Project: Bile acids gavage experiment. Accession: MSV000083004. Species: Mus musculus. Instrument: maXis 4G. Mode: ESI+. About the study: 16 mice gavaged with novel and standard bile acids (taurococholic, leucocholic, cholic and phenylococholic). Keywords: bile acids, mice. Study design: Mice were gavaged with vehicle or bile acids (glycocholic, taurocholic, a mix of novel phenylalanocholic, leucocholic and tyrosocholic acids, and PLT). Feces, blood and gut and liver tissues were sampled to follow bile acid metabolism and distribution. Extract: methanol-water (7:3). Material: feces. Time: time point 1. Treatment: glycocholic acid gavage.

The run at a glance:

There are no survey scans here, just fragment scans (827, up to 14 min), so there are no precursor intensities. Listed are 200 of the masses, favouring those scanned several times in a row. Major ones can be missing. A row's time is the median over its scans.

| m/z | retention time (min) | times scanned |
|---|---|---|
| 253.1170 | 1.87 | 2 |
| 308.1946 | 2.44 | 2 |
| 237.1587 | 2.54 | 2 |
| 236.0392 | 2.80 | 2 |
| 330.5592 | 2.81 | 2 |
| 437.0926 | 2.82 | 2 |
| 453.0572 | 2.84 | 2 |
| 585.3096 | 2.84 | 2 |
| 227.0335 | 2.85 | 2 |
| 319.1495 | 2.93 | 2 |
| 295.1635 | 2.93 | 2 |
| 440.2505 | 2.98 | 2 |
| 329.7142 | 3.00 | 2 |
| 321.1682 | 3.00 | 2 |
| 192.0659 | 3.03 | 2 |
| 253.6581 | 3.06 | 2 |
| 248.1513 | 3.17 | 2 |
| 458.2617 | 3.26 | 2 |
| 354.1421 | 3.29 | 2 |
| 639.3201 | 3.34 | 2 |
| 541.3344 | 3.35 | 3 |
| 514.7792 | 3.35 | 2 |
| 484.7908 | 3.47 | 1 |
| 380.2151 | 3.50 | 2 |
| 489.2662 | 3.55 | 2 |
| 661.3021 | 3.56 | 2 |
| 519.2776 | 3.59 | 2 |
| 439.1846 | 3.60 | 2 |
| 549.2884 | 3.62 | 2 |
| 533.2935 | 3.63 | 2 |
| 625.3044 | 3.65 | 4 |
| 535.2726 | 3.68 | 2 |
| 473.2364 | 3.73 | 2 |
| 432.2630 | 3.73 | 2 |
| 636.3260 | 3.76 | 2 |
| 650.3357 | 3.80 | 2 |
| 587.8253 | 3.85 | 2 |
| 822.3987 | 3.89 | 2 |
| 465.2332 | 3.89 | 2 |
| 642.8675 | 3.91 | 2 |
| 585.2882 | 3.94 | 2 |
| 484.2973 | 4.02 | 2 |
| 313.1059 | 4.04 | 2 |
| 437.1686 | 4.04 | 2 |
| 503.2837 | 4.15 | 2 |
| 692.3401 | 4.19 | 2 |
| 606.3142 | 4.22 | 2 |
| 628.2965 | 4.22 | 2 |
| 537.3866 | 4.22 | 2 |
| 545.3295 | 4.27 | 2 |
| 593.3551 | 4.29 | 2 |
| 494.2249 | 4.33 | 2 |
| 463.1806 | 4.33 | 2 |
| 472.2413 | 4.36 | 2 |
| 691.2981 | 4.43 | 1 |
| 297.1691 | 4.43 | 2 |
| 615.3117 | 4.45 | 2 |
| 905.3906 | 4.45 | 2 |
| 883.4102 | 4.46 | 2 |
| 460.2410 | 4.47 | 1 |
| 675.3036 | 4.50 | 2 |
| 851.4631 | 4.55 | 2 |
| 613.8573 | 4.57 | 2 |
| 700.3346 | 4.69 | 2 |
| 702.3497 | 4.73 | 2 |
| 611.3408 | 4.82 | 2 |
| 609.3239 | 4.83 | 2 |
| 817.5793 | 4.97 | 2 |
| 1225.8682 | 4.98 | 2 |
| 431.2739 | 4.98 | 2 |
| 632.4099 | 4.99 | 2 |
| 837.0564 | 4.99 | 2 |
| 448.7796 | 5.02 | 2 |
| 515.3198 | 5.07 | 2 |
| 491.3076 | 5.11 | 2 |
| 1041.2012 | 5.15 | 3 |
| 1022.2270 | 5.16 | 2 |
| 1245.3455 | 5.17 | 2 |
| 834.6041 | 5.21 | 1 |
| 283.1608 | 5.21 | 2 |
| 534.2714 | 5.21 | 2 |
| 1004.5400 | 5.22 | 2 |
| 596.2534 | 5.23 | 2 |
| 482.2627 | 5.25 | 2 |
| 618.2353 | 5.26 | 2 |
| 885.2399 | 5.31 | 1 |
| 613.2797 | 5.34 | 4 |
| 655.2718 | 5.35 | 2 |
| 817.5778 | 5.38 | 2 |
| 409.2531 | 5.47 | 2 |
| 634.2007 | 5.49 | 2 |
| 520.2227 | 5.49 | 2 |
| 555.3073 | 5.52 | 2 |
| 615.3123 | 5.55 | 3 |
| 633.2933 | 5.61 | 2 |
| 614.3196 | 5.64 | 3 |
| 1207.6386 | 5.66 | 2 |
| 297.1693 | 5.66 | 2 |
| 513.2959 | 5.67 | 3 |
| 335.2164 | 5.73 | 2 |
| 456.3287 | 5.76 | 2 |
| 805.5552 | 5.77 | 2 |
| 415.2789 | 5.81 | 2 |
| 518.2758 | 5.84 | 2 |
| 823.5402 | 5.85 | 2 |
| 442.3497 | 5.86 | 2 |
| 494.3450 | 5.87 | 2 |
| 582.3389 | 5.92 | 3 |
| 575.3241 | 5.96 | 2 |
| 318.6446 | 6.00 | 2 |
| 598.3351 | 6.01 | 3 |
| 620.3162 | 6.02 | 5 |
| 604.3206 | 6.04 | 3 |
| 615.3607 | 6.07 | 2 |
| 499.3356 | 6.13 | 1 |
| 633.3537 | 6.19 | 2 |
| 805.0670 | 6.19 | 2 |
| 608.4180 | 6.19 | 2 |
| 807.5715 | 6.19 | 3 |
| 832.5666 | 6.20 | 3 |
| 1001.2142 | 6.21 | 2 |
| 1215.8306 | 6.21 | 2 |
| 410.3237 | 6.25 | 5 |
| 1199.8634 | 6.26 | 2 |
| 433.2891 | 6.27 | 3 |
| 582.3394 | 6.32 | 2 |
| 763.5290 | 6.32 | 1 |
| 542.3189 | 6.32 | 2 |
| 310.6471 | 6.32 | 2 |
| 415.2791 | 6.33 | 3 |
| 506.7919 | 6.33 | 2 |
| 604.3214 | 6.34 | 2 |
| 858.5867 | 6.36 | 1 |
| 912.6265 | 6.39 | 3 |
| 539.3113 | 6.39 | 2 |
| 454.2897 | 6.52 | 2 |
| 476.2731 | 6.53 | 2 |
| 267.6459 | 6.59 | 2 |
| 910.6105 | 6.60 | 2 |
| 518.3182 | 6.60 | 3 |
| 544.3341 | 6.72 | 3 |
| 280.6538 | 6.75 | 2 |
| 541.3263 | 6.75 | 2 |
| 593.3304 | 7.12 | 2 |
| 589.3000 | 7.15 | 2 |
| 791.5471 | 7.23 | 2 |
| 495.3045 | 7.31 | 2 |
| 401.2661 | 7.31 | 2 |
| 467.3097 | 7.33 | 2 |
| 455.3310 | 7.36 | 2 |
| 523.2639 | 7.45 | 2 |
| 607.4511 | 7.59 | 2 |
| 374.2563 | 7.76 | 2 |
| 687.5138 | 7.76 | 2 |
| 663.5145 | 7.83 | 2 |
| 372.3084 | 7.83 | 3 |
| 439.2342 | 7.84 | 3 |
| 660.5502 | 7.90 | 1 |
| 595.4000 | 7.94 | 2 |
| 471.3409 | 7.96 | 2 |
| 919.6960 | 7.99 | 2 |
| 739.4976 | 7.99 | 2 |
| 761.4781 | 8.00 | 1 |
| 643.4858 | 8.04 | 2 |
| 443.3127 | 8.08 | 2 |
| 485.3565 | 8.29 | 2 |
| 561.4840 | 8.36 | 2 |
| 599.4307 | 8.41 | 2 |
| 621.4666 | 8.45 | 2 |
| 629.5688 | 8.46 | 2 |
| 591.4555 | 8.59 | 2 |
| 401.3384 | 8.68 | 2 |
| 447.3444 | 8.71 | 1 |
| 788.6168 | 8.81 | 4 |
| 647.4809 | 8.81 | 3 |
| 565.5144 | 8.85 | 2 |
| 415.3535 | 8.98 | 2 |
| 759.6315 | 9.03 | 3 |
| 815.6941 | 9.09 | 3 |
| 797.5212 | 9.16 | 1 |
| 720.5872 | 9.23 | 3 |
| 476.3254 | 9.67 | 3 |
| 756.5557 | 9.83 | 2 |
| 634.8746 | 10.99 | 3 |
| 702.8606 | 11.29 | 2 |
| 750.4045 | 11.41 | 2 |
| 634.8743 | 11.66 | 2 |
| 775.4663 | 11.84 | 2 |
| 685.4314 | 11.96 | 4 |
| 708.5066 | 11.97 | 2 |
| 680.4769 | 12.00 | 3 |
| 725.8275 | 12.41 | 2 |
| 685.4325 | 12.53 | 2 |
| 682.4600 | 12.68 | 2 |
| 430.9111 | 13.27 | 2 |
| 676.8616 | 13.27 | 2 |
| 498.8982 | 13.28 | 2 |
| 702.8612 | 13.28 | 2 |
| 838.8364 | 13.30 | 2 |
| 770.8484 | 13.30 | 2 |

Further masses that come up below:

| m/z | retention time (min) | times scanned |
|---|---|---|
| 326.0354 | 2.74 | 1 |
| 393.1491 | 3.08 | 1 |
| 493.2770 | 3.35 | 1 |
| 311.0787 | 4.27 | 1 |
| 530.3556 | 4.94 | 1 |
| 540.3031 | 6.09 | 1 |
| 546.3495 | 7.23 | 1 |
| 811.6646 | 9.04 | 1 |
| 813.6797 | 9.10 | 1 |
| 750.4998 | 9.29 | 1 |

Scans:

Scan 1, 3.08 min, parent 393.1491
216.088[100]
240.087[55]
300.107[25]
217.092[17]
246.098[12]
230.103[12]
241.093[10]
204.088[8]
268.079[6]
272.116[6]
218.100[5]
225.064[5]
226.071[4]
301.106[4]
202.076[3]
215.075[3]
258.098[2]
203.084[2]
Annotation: Tentatively COC(=O)NC(C(=O)OC)C(O)Cc1c(C)nc2n(C)c3nc[nH]c3c(=O)n12 (C16H20N6O6, [M+H]+). (p = 0.64). Class: Carboxylic acids and derivatives.
Candidates for C16H20N6O6 [M+H]+, with the chance of each:
  COC(=O)NC(C(=O)OC)C(O)Cc1c(C)nc2n(C)c3nc[nH]c3c(=O)n12, p=64%
  COC(=O)NC(CC(O)c1c(C)nc2n(C)c3nc[nH]c3c(=O)n12)C(=O)OC (in silico), p=3%
  none of these, p=33%

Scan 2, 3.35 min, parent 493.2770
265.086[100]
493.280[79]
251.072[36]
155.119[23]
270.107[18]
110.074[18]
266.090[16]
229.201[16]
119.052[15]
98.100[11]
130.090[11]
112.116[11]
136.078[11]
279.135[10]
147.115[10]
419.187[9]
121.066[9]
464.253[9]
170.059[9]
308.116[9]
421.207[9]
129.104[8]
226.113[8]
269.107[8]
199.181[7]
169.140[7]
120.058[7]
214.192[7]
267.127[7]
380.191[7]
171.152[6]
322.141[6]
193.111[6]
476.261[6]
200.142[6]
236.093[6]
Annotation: [M+H]+ of C28H36N4O4; a weak lead is O=C1C2c3cc(ccc3OC2c2ccc(O)cc2)C2CC(O)=NCCCN1CCCCNCCCN2 or something close to it. A better scan would help confirm this. (p = 0.51).
Candidates for C28H36N4O4 [M+H]+, with the chance of each:
  O=C1C2c3cc(ccc3OC2c2ccc(O)cc2)C2CC(O)=NCCCN1CCCCNCCCN2, p=31%
  O=C1CC2NCCCNCCCCN(CCCN1)C(=O)C=Cc1ccc(O)c(c1)Oc1ccc2cc1, p=11%
  O=C1CC2NCCCNCCCCN(CCCN1)C(=O)C1c3c(cccc32)OC1c1ccc(O)cc1, p=10%
  O=C1CC2NCCCCNCCCN(CCCN1)C(=O)C1c3cc2ccc3OC1c1ccc(O)cc1, p=5%
  none of these, p=43%
Fragment ions:
  129.104 = C6H13N2O+
  155.119 = C8H15N2O+
  170.059 = C11H8NO+
  199.181 = C11H23N2O+
  214.192 = C11H24N3O+
  229.201 = C11H25N4O+
  236.093 = C12H14NO4+
  251.072 = C16H11O3+
  265.086 = C17H13O3+
  269.107 = C19H13N2+
  279.135 = C14H19N2O4+
  464.253 = C27H34N3O4+
  493.280 = C28H37N4O4+ (precursor)

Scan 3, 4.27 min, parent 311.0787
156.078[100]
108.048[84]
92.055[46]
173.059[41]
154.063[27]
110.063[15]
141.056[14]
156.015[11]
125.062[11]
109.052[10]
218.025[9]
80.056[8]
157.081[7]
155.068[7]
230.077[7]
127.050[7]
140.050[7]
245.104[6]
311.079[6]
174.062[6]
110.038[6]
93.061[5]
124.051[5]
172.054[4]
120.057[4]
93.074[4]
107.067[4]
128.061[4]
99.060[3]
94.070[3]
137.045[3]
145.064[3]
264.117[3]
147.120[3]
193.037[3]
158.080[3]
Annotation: [M+H]+ of C12H14N4O4S, probably Sulfadimethoxine, COc1cc(NS(=O)(=O)c2ccc(N)cc2)nc(OC)n1. (p = 0.79). Class: Benzene and substituted derivatives.
Candidates for C12H14N4O4S [M+H]+, with the chance of each:
  Sulfadimethoxine, COc1cc(NS(=O)(=O)c2ccc(N)cc2)nc(OC)n1, p=79%
  Sulfadoxine, COc1ncnc(NS(=O)(=O)c2ccc(N)cc2)c1OC, p=8%
  sulphamoprine, COc1cc(OC)nc(NS(=O)(=O)c2ccc(N)cc2)n1, p=7%
  none of these, p=6%
Fragment ions:
  108.048 = C3H10NOS+
  124.051 = C5H6N3O+
  127.050 = C5H7N2O2+
  141.056 = C7H9O3+
  154.063 = C8H10O3+•
  172.054 = C6H10N3OS+
  245.104 = C12H13N4O2+
  311.079 = C12H15N4O4S+ (precursor)

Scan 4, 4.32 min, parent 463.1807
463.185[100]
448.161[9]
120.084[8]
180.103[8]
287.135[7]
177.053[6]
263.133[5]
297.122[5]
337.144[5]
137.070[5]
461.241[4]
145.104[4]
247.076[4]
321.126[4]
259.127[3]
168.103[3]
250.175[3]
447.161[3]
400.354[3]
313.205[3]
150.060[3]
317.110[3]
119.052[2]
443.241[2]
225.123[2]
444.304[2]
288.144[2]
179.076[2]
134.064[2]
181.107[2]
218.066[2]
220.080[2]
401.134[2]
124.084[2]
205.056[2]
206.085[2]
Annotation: [M+Na]+ of C24H28N2O6; a weak lead is Diferuloyl putrescine, COc1cc(C=CC(=O)NCCCCNC(=O)C=Cc2ccc(O)c(OC)c2)ccc1O or something close to it. (p = 0.58).
Candidates for C24H28N2O6 [M+Na]+, with the chance of each:
  Diferuloyl putrescine, COc1cc(C=CC(=O)NCCCCNC(=O)C=Cc2ccc(O)c(OC)c2)ccc1O, p=43%
  COc1cc(C=CC(=O)N(CCCCN)C(=O)C=Cc2ccc(O)c(OC)c2)ccc1O, p=5%
  none of these, p=52%
Fragment ions:
  137.070 = C5H10N2NaO+
  168.103 = C9H14NO2+
  177.053 = C8H10NaO3+
  180.103 = C10H14NO2+
  206.085 = C14H10N2+•
  218.066 = C8H12NO6+
  220.080 = C6H15NNaO6+
  225.123 = C11H17N2O3+
  247.076 = C17H11O2+
  263.133 = C18H17NO+•
  287.135 = C14H20N2NaO3+
  313.205 = C20H27NO2+•
  317.110 = C14H18N2NaO5+
  401.134 = C23H22NaO5+
  448.161 = C23H25N2NaO6+•
  463.185 = C24H28N2NaO6+ (precursor)

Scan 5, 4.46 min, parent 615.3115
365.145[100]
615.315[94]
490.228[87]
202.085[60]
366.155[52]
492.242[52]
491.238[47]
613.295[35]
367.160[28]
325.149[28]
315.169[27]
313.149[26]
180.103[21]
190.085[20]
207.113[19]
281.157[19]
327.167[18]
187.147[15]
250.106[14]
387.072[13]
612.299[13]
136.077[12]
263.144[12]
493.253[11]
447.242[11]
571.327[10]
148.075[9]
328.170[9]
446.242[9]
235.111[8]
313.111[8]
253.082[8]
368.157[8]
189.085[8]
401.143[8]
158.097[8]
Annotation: Tentatively Urobilinogen, CCC1=C(C)C(Cc2[nH]c(Cc3[nH]c(CC4NC(=O)C(C)=C4CC)c(C)c3CCC(=O)O)c(CCC(=O)O)c2C)NC1=O (C33H44N4O6, [M+Na]+). (p = 0.58). Class: Tetrapyrroles and derivatives.
Candidates for C33H44N4O6 [M+Na]+, with the chance of each:
  Urobilinogen, CCC1=C(C)C(Cc2[nH]c(Cc3[nH]c(CC4NC(=O)C(C)=C4CC)c(C)c3CCC(=O)O)c(CCC(=O)O)c2C)NC1=O, p=58%
  CCC1=C(C)C(Cc2[nH]c(Cc3[nH]c(CC4NC(=O)C(CC)=C4C)c(C)c3CCC(=O)O)c(CCC(=O)O)c2C)NC1=O, p=5%
  none of these, p=37%
Fragment ions:
  148.075 = C9H10NO+
  158.097 = C11H12N+
  180.103 = C10H14NO2+
  189.085 = C5H14N2NaO4+
  207.113 = C11H15N2O2+
  263.144 = C19H19O+
  281.157 = C11H22N4NaO3+
  368.157 = C18H23N3NaO4+
  387.072 = C18H12N4NaO5+
  401.143 = C17H22N4NaO6+
  491.238 = C28H36NaO6+
  493.253 = C32H33N2O3+
  571.327 = C32H44N4NaO4+
  615.315 = C33H44N4NaO6+ (precursor)

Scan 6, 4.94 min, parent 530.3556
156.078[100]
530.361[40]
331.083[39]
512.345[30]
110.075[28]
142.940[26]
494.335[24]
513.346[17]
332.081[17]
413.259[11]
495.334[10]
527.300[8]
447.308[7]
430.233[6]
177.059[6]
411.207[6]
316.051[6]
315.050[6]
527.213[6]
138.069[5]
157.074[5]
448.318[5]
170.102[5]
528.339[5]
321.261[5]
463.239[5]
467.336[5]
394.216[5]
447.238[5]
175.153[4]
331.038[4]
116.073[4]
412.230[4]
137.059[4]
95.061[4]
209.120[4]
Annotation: [M+H]+ of C30H47N3O5; a weak lead is His-CDCA, CC(CCC(=O)NC(Cc1cnc[nH]1)C(=O)O)C1CCC2C3C(O)CC4CC(O)CCC4(C)C3CCC12C or something close to it. (p = 0.58). Class: Steroids and steroid derivatives.
Candidates for C30H47N3O5 [M+H]+, with the chance of each:
  His-CDCA, CC(CCC(=O)NC(Cc1cnc[nH]1)C(=O)O)C1CCC2C3C(O)CC4CC(O)CCC4(C)C3CCC12C, p=10%
  none of these, p=90%
Fragment ions:
  95.061 = C5H7N2+
  137.059 = C8H9O2+
  413.259 = C28H33N2O+
  430.233 = C23H32N3O5+
  447.308 = C27H43O5+
  448.318 = C25H42N3O4+
  494.335 = C30H44N3O3+
  512.345 = C30H46N3O4+
  530.361 = C30H48N3O5+ (precursor)

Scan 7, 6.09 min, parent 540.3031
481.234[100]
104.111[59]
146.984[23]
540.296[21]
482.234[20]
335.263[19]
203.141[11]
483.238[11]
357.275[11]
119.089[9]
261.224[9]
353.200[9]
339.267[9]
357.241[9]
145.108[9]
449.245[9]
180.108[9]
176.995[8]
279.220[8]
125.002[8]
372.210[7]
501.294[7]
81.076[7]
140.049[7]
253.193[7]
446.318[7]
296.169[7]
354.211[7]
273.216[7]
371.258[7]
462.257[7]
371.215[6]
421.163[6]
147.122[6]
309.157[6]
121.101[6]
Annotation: A weak lead: LPC 18:3, C26H48NO7P, [M+Na]+. (p = 0.58).
Fragment ions:
  121.101 = C9H13+
  140.049 = C10H6N+
  146.984 = C4H4O4P+
  203.141 = C12H20NaO+
  335.263 = C24H33N+•
  357.275 = C22H38NaO2+
  449.245 = C23H39NaO5P+
  462.257 = C20H42NNaO7P+
  481.234 = C23H39NaO7P+
  501.294 = C24H47NaO7P+

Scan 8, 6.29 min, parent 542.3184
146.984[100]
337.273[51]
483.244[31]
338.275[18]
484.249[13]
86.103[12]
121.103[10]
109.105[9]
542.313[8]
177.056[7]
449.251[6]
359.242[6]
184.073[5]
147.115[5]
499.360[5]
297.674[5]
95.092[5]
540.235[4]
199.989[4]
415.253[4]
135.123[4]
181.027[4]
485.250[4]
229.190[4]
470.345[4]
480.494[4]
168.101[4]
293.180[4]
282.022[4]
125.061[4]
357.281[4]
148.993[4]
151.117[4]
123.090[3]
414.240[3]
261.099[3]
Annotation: Likely the lipid LPC 18:2 (C26H50NO7P, [M+Na]+). (p = 0.75).
Fragment ions:
  121.103 = C9H13+
  146.984 = C4H4O4P+

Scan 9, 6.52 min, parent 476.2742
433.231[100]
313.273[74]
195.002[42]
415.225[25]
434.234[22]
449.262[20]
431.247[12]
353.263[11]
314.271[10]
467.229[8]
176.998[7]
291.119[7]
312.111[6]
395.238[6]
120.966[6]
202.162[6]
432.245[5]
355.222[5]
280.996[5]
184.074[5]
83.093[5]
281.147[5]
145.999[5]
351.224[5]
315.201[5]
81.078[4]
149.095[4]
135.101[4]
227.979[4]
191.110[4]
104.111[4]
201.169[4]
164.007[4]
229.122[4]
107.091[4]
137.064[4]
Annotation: Tentative: LPE 16:0 (C21H44NO7P, [M+Na]+). (lysophosphatidylethanolamine).
Fragment ions:
  145.999 = C2H6NNaO3P+
  164.007 = C2H8NNaO4P+
  195.002 = C3H9NaO6P+
  313.273 = C19H37O3+
  415.225 = C19H37NaO6P+
  433.231 = C19H39NaO7P+

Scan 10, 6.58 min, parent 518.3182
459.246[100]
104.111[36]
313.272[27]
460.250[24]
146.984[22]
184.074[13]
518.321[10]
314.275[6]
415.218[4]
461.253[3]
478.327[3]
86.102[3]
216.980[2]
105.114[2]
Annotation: Lipid LPC 16:0 (C24H50NO7P, [M+Na]+); chains and positions are not fixed. (p = 0.96).
Fragment ions:
  146.984 = C4H4O4P+
  313.272 = C19H37O3+
  459.246 = C21H41NaO7P+
  518.321 = C24H50NNaO7P+ (precursor)

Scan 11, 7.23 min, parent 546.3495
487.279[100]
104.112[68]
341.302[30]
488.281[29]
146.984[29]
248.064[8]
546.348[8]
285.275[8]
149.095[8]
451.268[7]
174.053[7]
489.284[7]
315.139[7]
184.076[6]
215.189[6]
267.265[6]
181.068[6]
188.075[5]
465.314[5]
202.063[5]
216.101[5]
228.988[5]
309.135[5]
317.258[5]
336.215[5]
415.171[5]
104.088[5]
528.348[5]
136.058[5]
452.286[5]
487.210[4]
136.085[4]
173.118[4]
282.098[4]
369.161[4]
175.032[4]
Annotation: A weak lead: LPC 18:0, C26H54NO7P, [M+Na]+. (p = 0.51).
Fragment ions:
  146.984 = C4H4O4P+
  149.095 = C8H14NaO+
  173.118 = C9H17O3+
  184.076 = C12H10NO+
  487.279 = C23H45NaO7P+
  546.348 = C26H54NNaO7P+ (precursor)

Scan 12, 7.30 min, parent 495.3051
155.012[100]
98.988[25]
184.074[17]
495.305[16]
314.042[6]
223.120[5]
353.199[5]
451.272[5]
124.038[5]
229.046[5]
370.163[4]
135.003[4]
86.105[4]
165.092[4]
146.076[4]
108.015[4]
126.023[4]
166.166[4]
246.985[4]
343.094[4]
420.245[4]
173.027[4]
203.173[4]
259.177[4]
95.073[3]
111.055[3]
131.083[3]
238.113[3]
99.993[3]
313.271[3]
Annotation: A weak lead: LPG O-18:2, C24H47O8P, [M+H]+. A better scan would help confirm this. (p = 0.55).
Fragment ions:
  229.046 = C6H14O7P+
  495.305 = C24H48O8P+ (precursor)

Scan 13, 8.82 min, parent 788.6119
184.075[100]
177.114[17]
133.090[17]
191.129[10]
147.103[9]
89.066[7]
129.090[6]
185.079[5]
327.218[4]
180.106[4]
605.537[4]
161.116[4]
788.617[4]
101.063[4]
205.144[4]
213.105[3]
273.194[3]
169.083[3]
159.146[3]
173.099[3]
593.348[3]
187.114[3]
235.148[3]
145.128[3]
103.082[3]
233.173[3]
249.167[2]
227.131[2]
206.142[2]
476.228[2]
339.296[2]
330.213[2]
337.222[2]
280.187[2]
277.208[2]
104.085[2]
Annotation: Lipid: PC 36:1 (C44H86NO8P, [M+H]+). Sum composition; the individual chains are not resolved.
Fragment ions:
  133.090 = C9H11N+•
  147.103 = C7H15O3+
  191.129 = C9H19O4+
  327.218 = C18H31O5+
  788.617 = C44H87NO8P+ (precursor)

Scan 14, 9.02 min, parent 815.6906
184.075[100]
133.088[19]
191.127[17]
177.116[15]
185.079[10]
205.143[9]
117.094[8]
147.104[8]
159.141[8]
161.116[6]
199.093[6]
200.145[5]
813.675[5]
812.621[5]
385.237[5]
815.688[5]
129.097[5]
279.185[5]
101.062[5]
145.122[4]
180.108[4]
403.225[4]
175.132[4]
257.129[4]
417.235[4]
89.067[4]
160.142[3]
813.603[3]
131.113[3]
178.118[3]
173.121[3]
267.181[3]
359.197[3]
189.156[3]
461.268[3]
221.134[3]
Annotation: Lipid: SM 42:1;O2 (C47H95N2O6P, [M+H]+). Only the total of carbons and double bonds is known.
Fragment ions:
  145.122 = C8H17O2+
  161.116 = C8H17O3+
  200.145 = C14H18N+

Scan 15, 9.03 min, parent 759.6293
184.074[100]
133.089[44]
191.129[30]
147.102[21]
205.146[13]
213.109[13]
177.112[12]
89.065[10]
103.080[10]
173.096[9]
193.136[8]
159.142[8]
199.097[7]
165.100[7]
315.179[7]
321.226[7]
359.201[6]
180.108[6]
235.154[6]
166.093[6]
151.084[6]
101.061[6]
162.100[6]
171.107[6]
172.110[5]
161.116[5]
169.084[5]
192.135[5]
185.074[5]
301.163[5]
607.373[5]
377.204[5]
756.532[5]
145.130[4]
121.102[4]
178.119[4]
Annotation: sphingomyelin; SM 38:1;O2; C43H87N2O6P; [M+H]+. Only the total of carbons and double bonds is known.
Fragment ions:
  121.102 = C9H13+
  147.102 = C7H15O3+
  161.116 = C8H17O3+
  173.096 = C12H13O+
  184.074 = C5H15NO4P+

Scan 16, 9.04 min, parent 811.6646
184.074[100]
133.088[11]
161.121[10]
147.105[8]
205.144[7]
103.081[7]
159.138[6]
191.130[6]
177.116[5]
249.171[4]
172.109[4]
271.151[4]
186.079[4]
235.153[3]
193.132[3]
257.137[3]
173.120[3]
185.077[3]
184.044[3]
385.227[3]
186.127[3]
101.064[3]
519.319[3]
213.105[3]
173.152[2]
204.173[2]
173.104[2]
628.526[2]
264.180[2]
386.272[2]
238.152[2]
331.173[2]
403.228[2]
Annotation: Fragments are those of a sphingomyelin. Mass fits SM 42:3;O2, C47H91N2O6P, as [M+H]+. Only the total of carbons and double bonds is known.
Fragment ions:
  159.138 = C9H19O2+
  184.074 = C5H15NO4P+

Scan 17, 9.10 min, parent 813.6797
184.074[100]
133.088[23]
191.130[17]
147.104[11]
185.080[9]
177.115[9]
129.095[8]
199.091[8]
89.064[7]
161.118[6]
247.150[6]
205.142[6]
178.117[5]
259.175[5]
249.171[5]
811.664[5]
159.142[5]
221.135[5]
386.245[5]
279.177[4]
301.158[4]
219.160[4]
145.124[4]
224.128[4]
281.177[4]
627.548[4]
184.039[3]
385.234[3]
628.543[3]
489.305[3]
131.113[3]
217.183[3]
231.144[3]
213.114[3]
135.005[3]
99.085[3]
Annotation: SM 42:2;O2, C47H93N2O6P, [M+H]+; sphingomyelin by its class-specific fragments. Sum composition; the individual chains are not resolved.
Fragment ions:
  161.118 = C8H17O3+
  184.074 = C5H15NO4P+
  247.150 = C19H19+
  279.177 = C20H23O+
  386.245 = C20H37NO4P+

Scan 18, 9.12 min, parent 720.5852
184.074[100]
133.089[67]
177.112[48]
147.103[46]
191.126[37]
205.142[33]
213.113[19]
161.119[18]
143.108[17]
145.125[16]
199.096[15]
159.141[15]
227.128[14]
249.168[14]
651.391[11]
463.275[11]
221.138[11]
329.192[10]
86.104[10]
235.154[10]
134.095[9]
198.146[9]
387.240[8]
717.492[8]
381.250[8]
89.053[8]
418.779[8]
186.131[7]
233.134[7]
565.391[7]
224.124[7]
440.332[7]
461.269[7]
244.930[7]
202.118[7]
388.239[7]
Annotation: Lipid: PC O-32:0 (C40H82NO7P, [M+H]+).
Fragment ions:
  147.103 = C7H15O3+
  161.119 = C11H15N+•
  184.074 = C5H15NO4P+
  199.096 = C10H15O4+
  205.142 = C10H21O4+
  213.113 = C11H17O4+
  227.128 = C12H19O4+
  233.134 = C18H17+

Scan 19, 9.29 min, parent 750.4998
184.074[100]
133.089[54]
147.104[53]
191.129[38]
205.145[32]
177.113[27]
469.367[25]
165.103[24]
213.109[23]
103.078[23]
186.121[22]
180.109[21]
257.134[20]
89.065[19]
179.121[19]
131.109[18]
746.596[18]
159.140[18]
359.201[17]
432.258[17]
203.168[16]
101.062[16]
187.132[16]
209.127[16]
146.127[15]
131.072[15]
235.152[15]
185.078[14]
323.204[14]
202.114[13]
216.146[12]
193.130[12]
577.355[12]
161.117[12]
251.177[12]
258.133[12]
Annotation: Level 3: PC 34:6 | C42H72NO8P | [M+H]+.
Fragment ions:
  131.072 = C6H11O3+
  133.089 = C9H11N+•
  147.104 = C10H13N+•
  161.117 = C8H17O3+
  184.074 = C5H15NO4P+
  191.129 = C9H19O4+
  203.168 = C14H21N+•
  205.145 = C10H21O4+
  251.177 = C12H28O3P+
  257.134 = C20H17+
  258.133 = C12H20NO5+
  577.355 = C32H52NO6P+•

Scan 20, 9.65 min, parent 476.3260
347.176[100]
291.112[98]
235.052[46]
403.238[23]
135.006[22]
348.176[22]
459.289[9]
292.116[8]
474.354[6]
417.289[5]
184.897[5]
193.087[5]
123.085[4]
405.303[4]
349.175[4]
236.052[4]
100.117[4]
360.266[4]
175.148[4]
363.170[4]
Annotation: Tentatively bis(2,4-ditert-butylphenyl) hydrogen phosphite, CC(C)(C)c1ccc(OP(O)Oc2ccc(C(C)(C)C)cc2C(C)(C)C)c(C(C)(C)C)c1 (C28H43O3P, [M+NH4]+). (p = 0.55). Class: Benzene and substituted derivatives.
Candidates for C28H43O3P [M+NH4]+, with the chance of each:
  bis(2,4-ditert-butylphenyl) hydrogen phosphite, CC(C)(C)c1ccc(OP(O)Oc2ccc(C(C)(C)C)cc2C(C)(C)C)c(C(C)(C)C)c1, p=55%
  none of these, p=45%
Fragment ions:
  235.052 = C12H12O3P+
  347.176 = C20H28O3P+
  403.238 = C24H36O3P+

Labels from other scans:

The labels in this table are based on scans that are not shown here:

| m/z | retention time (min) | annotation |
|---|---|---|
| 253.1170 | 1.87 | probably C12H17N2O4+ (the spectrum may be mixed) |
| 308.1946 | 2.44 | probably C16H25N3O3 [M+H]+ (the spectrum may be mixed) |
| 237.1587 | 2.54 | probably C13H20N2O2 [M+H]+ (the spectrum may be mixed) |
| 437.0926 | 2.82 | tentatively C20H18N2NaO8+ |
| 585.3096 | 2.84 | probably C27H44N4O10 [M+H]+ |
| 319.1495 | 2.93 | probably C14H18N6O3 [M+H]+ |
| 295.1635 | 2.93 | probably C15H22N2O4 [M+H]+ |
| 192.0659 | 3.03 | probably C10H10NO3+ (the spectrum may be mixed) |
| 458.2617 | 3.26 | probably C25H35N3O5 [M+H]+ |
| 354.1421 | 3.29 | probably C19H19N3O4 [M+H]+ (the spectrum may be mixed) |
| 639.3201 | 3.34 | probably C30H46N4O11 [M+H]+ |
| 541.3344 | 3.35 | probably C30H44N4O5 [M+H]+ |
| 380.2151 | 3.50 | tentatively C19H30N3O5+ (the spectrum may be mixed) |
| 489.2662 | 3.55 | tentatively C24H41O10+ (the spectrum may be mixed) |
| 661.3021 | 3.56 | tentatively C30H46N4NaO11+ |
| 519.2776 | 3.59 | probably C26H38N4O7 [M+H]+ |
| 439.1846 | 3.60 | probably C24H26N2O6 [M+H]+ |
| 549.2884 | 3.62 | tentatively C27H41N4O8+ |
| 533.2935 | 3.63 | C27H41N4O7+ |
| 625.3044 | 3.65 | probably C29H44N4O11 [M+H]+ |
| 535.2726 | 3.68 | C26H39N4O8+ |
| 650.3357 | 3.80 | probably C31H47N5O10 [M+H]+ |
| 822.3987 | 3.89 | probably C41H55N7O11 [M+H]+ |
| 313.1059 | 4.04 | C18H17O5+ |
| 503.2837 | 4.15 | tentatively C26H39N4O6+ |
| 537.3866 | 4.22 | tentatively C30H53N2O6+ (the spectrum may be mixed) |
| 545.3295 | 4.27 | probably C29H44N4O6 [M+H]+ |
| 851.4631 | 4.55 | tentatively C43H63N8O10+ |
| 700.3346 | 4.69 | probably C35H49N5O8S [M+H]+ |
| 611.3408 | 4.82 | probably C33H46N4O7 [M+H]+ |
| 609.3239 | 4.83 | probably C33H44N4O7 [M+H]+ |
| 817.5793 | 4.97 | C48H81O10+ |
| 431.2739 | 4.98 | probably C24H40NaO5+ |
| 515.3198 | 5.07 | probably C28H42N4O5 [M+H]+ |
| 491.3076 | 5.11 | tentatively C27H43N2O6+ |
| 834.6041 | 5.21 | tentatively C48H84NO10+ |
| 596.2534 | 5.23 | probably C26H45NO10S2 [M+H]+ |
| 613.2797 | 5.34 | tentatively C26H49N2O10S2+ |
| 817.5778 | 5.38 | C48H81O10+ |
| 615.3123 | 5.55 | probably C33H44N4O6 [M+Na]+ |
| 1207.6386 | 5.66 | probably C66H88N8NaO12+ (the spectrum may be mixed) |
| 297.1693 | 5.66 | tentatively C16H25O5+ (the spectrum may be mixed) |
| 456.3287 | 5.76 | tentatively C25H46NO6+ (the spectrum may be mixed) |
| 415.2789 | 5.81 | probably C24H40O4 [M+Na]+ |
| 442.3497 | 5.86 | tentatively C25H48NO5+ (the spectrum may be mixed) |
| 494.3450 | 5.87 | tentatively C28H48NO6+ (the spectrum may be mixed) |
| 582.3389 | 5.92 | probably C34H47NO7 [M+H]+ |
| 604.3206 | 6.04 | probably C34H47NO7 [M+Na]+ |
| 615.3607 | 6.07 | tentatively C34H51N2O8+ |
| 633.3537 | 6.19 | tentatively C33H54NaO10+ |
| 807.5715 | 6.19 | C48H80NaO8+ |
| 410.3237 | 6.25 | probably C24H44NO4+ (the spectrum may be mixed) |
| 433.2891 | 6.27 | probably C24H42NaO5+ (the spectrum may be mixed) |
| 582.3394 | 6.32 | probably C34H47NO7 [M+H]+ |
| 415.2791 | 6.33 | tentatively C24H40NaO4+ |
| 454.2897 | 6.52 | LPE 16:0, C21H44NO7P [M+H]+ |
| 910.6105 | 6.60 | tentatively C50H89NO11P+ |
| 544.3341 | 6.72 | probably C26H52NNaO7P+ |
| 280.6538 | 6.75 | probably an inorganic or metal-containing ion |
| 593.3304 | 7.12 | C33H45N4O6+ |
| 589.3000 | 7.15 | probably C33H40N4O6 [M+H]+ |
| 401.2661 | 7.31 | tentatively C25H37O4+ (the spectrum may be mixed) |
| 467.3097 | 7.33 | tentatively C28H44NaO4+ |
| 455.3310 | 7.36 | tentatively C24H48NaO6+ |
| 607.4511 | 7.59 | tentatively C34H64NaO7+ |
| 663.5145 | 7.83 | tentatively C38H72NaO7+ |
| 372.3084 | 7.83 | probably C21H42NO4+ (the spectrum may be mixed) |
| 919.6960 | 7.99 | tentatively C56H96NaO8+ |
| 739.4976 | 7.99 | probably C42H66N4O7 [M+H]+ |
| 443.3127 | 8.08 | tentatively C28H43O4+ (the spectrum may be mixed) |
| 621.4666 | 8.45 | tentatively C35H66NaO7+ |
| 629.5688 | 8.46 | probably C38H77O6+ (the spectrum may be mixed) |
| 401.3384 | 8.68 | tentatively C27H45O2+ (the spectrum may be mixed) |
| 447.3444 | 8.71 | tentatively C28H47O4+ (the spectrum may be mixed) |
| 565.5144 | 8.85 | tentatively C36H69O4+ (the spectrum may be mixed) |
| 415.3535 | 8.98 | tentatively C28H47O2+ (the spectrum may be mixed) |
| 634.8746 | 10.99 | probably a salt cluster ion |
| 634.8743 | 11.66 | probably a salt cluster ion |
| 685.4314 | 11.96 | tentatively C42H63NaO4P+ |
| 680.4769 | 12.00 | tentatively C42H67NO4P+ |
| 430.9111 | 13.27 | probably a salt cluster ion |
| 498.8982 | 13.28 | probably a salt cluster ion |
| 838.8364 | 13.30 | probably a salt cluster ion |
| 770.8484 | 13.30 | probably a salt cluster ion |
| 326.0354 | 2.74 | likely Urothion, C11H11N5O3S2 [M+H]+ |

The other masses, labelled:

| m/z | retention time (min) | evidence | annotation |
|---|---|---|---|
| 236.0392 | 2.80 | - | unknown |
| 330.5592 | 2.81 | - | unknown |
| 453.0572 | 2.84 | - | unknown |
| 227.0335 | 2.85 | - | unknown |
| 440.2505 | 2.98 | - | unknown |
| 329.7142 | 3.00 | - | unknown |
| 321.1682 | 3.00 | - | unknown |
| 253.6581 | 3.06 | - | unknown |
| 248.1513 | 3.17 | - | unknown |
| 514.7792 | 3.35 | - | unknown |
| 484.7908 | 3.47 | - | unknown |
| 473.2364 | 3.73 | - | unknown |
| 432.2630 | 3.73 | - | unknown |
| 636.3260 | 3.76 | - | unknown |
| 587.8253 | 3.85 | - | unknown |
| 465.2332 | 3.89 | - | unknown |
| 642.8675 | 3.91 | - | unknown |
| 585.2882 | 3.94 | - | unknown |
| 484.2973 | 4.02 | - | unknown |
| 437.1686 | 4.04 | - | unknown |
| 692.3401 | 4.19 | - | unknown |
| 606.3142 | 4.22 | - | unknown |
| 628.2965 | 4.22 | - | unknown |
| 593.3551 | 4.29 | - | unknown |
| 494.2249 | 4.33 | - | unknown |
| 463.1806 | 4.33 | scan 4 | tentatively Diferuloyl putrescine or an isomer, C24H28N2O6 [M+Na]+ |
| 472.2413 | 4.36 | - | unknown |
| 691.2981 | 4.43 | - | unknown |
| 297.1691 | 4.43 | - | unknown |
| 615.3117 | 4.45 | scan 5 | tentatively Urobilinogen, C33H44N4O6 [M+Na]+ |
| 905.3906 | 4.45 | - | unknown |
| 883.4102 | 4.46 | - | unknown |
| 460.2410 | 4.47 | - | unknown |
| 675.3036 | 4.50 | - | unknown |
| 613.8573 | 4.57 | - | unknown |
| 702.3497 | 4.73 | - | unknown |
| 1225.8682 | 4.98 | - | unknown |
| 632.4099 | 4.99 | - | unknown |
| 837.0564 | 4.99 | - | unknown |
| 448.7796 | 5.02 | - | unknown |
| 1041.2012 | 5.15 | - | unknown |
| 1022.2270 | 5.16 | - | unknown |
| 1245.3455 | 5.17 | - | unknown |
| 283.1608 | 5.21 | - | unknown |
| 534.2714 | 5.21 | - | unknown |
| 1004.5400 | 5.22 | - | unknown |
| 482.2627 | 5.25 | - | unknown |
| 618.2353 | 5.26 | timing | probably [M+Na]+ of the molecule that gives 596.2534 (C26H45NO10S2) |
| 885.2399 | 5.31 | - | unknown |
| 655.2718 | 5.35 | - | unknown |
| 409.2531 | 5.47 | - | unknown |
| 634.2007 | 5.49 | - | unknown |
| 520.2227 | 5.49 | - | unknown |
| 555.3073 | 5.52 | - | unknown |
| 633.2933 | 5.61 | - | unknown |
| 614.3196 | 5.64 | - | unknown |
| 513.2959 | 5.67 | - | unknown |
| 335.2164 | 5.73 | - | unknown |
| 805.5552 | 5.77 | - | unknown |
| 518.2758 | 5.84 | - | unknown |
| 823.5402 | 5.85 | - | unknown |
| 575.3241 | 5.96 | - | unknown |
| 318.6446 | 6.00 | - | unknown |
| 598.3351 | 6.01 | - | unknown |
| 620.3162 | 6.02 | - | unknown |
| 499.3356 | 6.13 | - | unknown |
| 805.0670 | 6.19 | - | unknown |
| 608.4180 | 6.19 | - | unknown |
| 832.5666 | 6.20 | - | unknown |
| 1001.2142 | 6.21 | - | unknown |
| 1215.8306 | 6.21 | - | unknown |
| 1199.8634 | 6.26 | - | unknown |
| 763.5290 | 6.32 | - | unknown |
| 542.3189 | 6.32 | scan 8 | likely LPC 18:2, C26H50NO7P [M+Na]+ |
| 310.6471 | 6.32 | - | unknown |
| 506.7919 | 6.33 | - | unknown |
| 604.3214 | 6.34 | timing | probably [M+Na]+ of the molecule that gives 582.3394 (C34H47NO7) |
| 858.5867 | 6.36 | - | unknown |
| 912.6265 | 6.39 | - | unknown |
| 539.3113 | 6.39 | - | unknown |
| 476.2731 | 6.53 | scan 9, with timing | probably [M+Na]+ of the molecule that gives 454.2897 (LPE 16:0) |
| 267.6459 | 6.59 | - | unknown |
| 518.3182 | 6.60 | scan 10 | LPC 16:0, C24H50NO7P [M+Na]+ |
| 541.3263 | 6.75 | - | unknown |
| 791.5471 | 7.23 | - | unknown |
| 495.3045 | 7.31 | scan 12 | tentatively LPG O-18:2, C24H47O8P [M+H]+ |
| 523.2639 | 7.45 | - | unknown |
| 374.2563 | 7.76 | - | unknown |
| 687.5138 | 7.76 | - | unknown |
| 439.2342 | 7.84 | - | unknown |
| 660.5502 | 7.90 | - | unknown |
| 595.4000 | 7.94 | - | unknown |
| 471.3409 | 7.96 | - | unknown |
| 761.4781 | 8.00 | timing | probably [M+Na]+ of the molecule that gives 739.4976 (C42H66N4O7) |
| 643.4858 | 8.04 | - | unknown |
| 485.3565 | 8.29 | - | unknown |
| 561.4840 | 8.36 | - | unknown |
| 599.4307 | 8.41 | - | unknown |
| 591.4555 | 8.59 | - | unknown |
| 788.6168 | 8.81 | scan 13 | PC 36:1, C44H86NO8P [M+H]+ |
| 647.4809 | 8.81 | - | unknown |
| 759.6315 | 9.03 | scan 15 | SM 38:1;O2, C43H87N2O6P [M+H]+ |
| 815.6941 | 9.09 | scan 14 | SM 42:1;O2, C47H95N2O6P [M+H]+ |
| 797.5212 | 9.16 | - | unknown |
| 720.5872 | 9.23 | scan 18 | PC O-32:0, C40H82NO7P [M+H]+ |
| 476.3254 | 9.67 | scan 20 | tentatively bis(2,4-ditert-butylphenyl) hydrogen phosphite, C28H43O3P [M+NH4]+, usually a lab contaminant |
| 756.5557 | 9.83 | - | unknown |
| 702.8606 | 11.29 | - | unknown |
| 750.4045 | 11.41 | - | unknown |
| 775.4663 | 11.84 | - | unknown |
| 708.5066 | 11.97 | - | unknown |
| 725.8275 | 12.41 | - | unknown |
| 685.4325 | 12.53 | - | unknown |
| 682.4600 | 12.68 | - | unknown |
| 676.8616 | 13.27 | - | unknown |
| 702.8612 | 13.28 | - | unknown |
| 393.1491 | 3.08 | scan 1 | tentatively COC(=O)NC(C(=O)OC)C(O)Cc1c(C)nc2n(C)c3nc[nH]c3c(=O)n12, C16H20N6O6 [M+H]+ |
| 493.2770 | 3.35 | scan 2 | tentatively O=C1C2c3cc(ccc3OC2c2ccc(O)cc2)C2CC(O)=NCCCN1CCCCNCCCN2 or an isomer, C28H36N4O4 [M+H]+ |
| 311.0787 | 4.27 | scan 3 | likely Sulfadimethoxine, C12H14N4O4S [M+H]+, often an added standard |
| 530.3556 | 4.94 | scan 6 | tentatively His-CDCA or an isomer, C30H47N3O5 [M+H]+ |
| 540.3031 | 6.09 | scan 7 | tentatively LPC 18:3, C26H48NO7P [M+Na]+ |
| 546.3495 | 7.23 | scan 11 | tentatively LPC 18:0, C26H54NO7P [M+Na]+ |
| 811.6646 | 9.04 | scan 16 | SM 42:3;O2, C47H91N2O6P [M+H]+ |
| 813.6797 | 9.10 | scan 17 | SM 42:2;O2, C47H93N2O6P [M+H]+ |
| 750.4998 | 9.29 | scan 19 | PC 34:6, C42H72NO8P [M+H]+ |

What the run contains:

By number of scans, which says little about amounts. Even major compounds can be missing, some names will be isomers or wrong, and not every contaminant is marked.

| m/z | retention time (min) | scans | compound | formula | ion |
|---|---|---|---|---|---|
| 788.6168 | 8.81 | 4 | PC 36:1 | C44H86NO8P | [M+H]+ |
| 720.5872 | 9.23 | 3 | PC O-32:0 | C40H82NO7P | [M+H]+ |
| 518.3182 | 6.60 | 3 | LPC 16:0 | C24H50NO7P | [M+Na]+ |
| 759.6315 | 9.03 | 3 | SM 38:1;O2 | C43H87N2O6P | [M+H]+ |
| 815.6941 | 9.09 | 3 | SM 42:1;O2 | C47H95N2O6P | [M+H]+ |
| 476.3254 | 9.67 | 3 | tentatively bis(2,4-ditert-butylphenyl) hydrogen phosphite, usually a lab contaminant | C28H43O3P | [M+NH4]+ |
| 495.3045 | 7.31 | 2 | tentatively LPG O-18:2 | C24H47O8P | [M+H]+ |
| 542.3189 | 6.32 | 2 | likely LPC 18:2 | C26H50NO7P | [M+Na]+ |
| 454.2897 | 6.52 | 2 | LPE 16:0 | C21H44NO7P | [M+H]+ |
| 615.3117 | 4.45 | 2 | tentatively Urobilinogen | C33H44N4O6 | [M+Na]+ |
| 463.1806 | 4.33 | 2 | tentatively Diferuloyl putrescine or an isomer | C24H28N2O6 | [M+Na]+ |
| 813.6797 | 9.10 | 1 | SM 42:2;O2 | C47H93N2O6P | [M+H]+ |
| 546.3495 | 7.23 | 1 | tentatively LPC 18:0 | C26H54NO7P | [M+Na]+ |
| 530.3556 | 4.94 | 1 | tentatively His-CDCA or an isomer | C30H47N3O5 | [M+H]+ |
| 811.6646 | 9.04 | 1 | SM 42:3;O2 | C47H91N2O6P | [M+H]+ |
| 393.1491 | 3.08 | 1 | tentatively COC(=O)NC(C(=O)OC)C(O)Cc1c(C)nc2n(C)c3nc[nH]c3c(=O)n12 | C16H20N6O6 | [M+H]+ |
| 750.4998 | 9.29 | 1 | PC 34:6 | C42H72NO8P | [M+H]+ |
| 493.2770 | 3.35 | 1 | tentatively O=C1C2c3cc(ccc3OC2c2ccc(O)cc2)C2CC(O)=NCCCN1CCCCNCCCN2 or an isomer | C28H36N4O4 | [M+H]+ |
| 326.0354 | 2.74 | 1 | likely Urothion | C11H11N5O3S2 | [M+H]+ |
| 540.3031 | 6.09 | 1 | tentatively LPC 18:3 | C26H48NO7P | [M+Na]+ |
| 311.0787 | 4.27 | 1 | likely Sulfadimethoxine, often an added standard | C12H14N4O4S | [M+H]+ |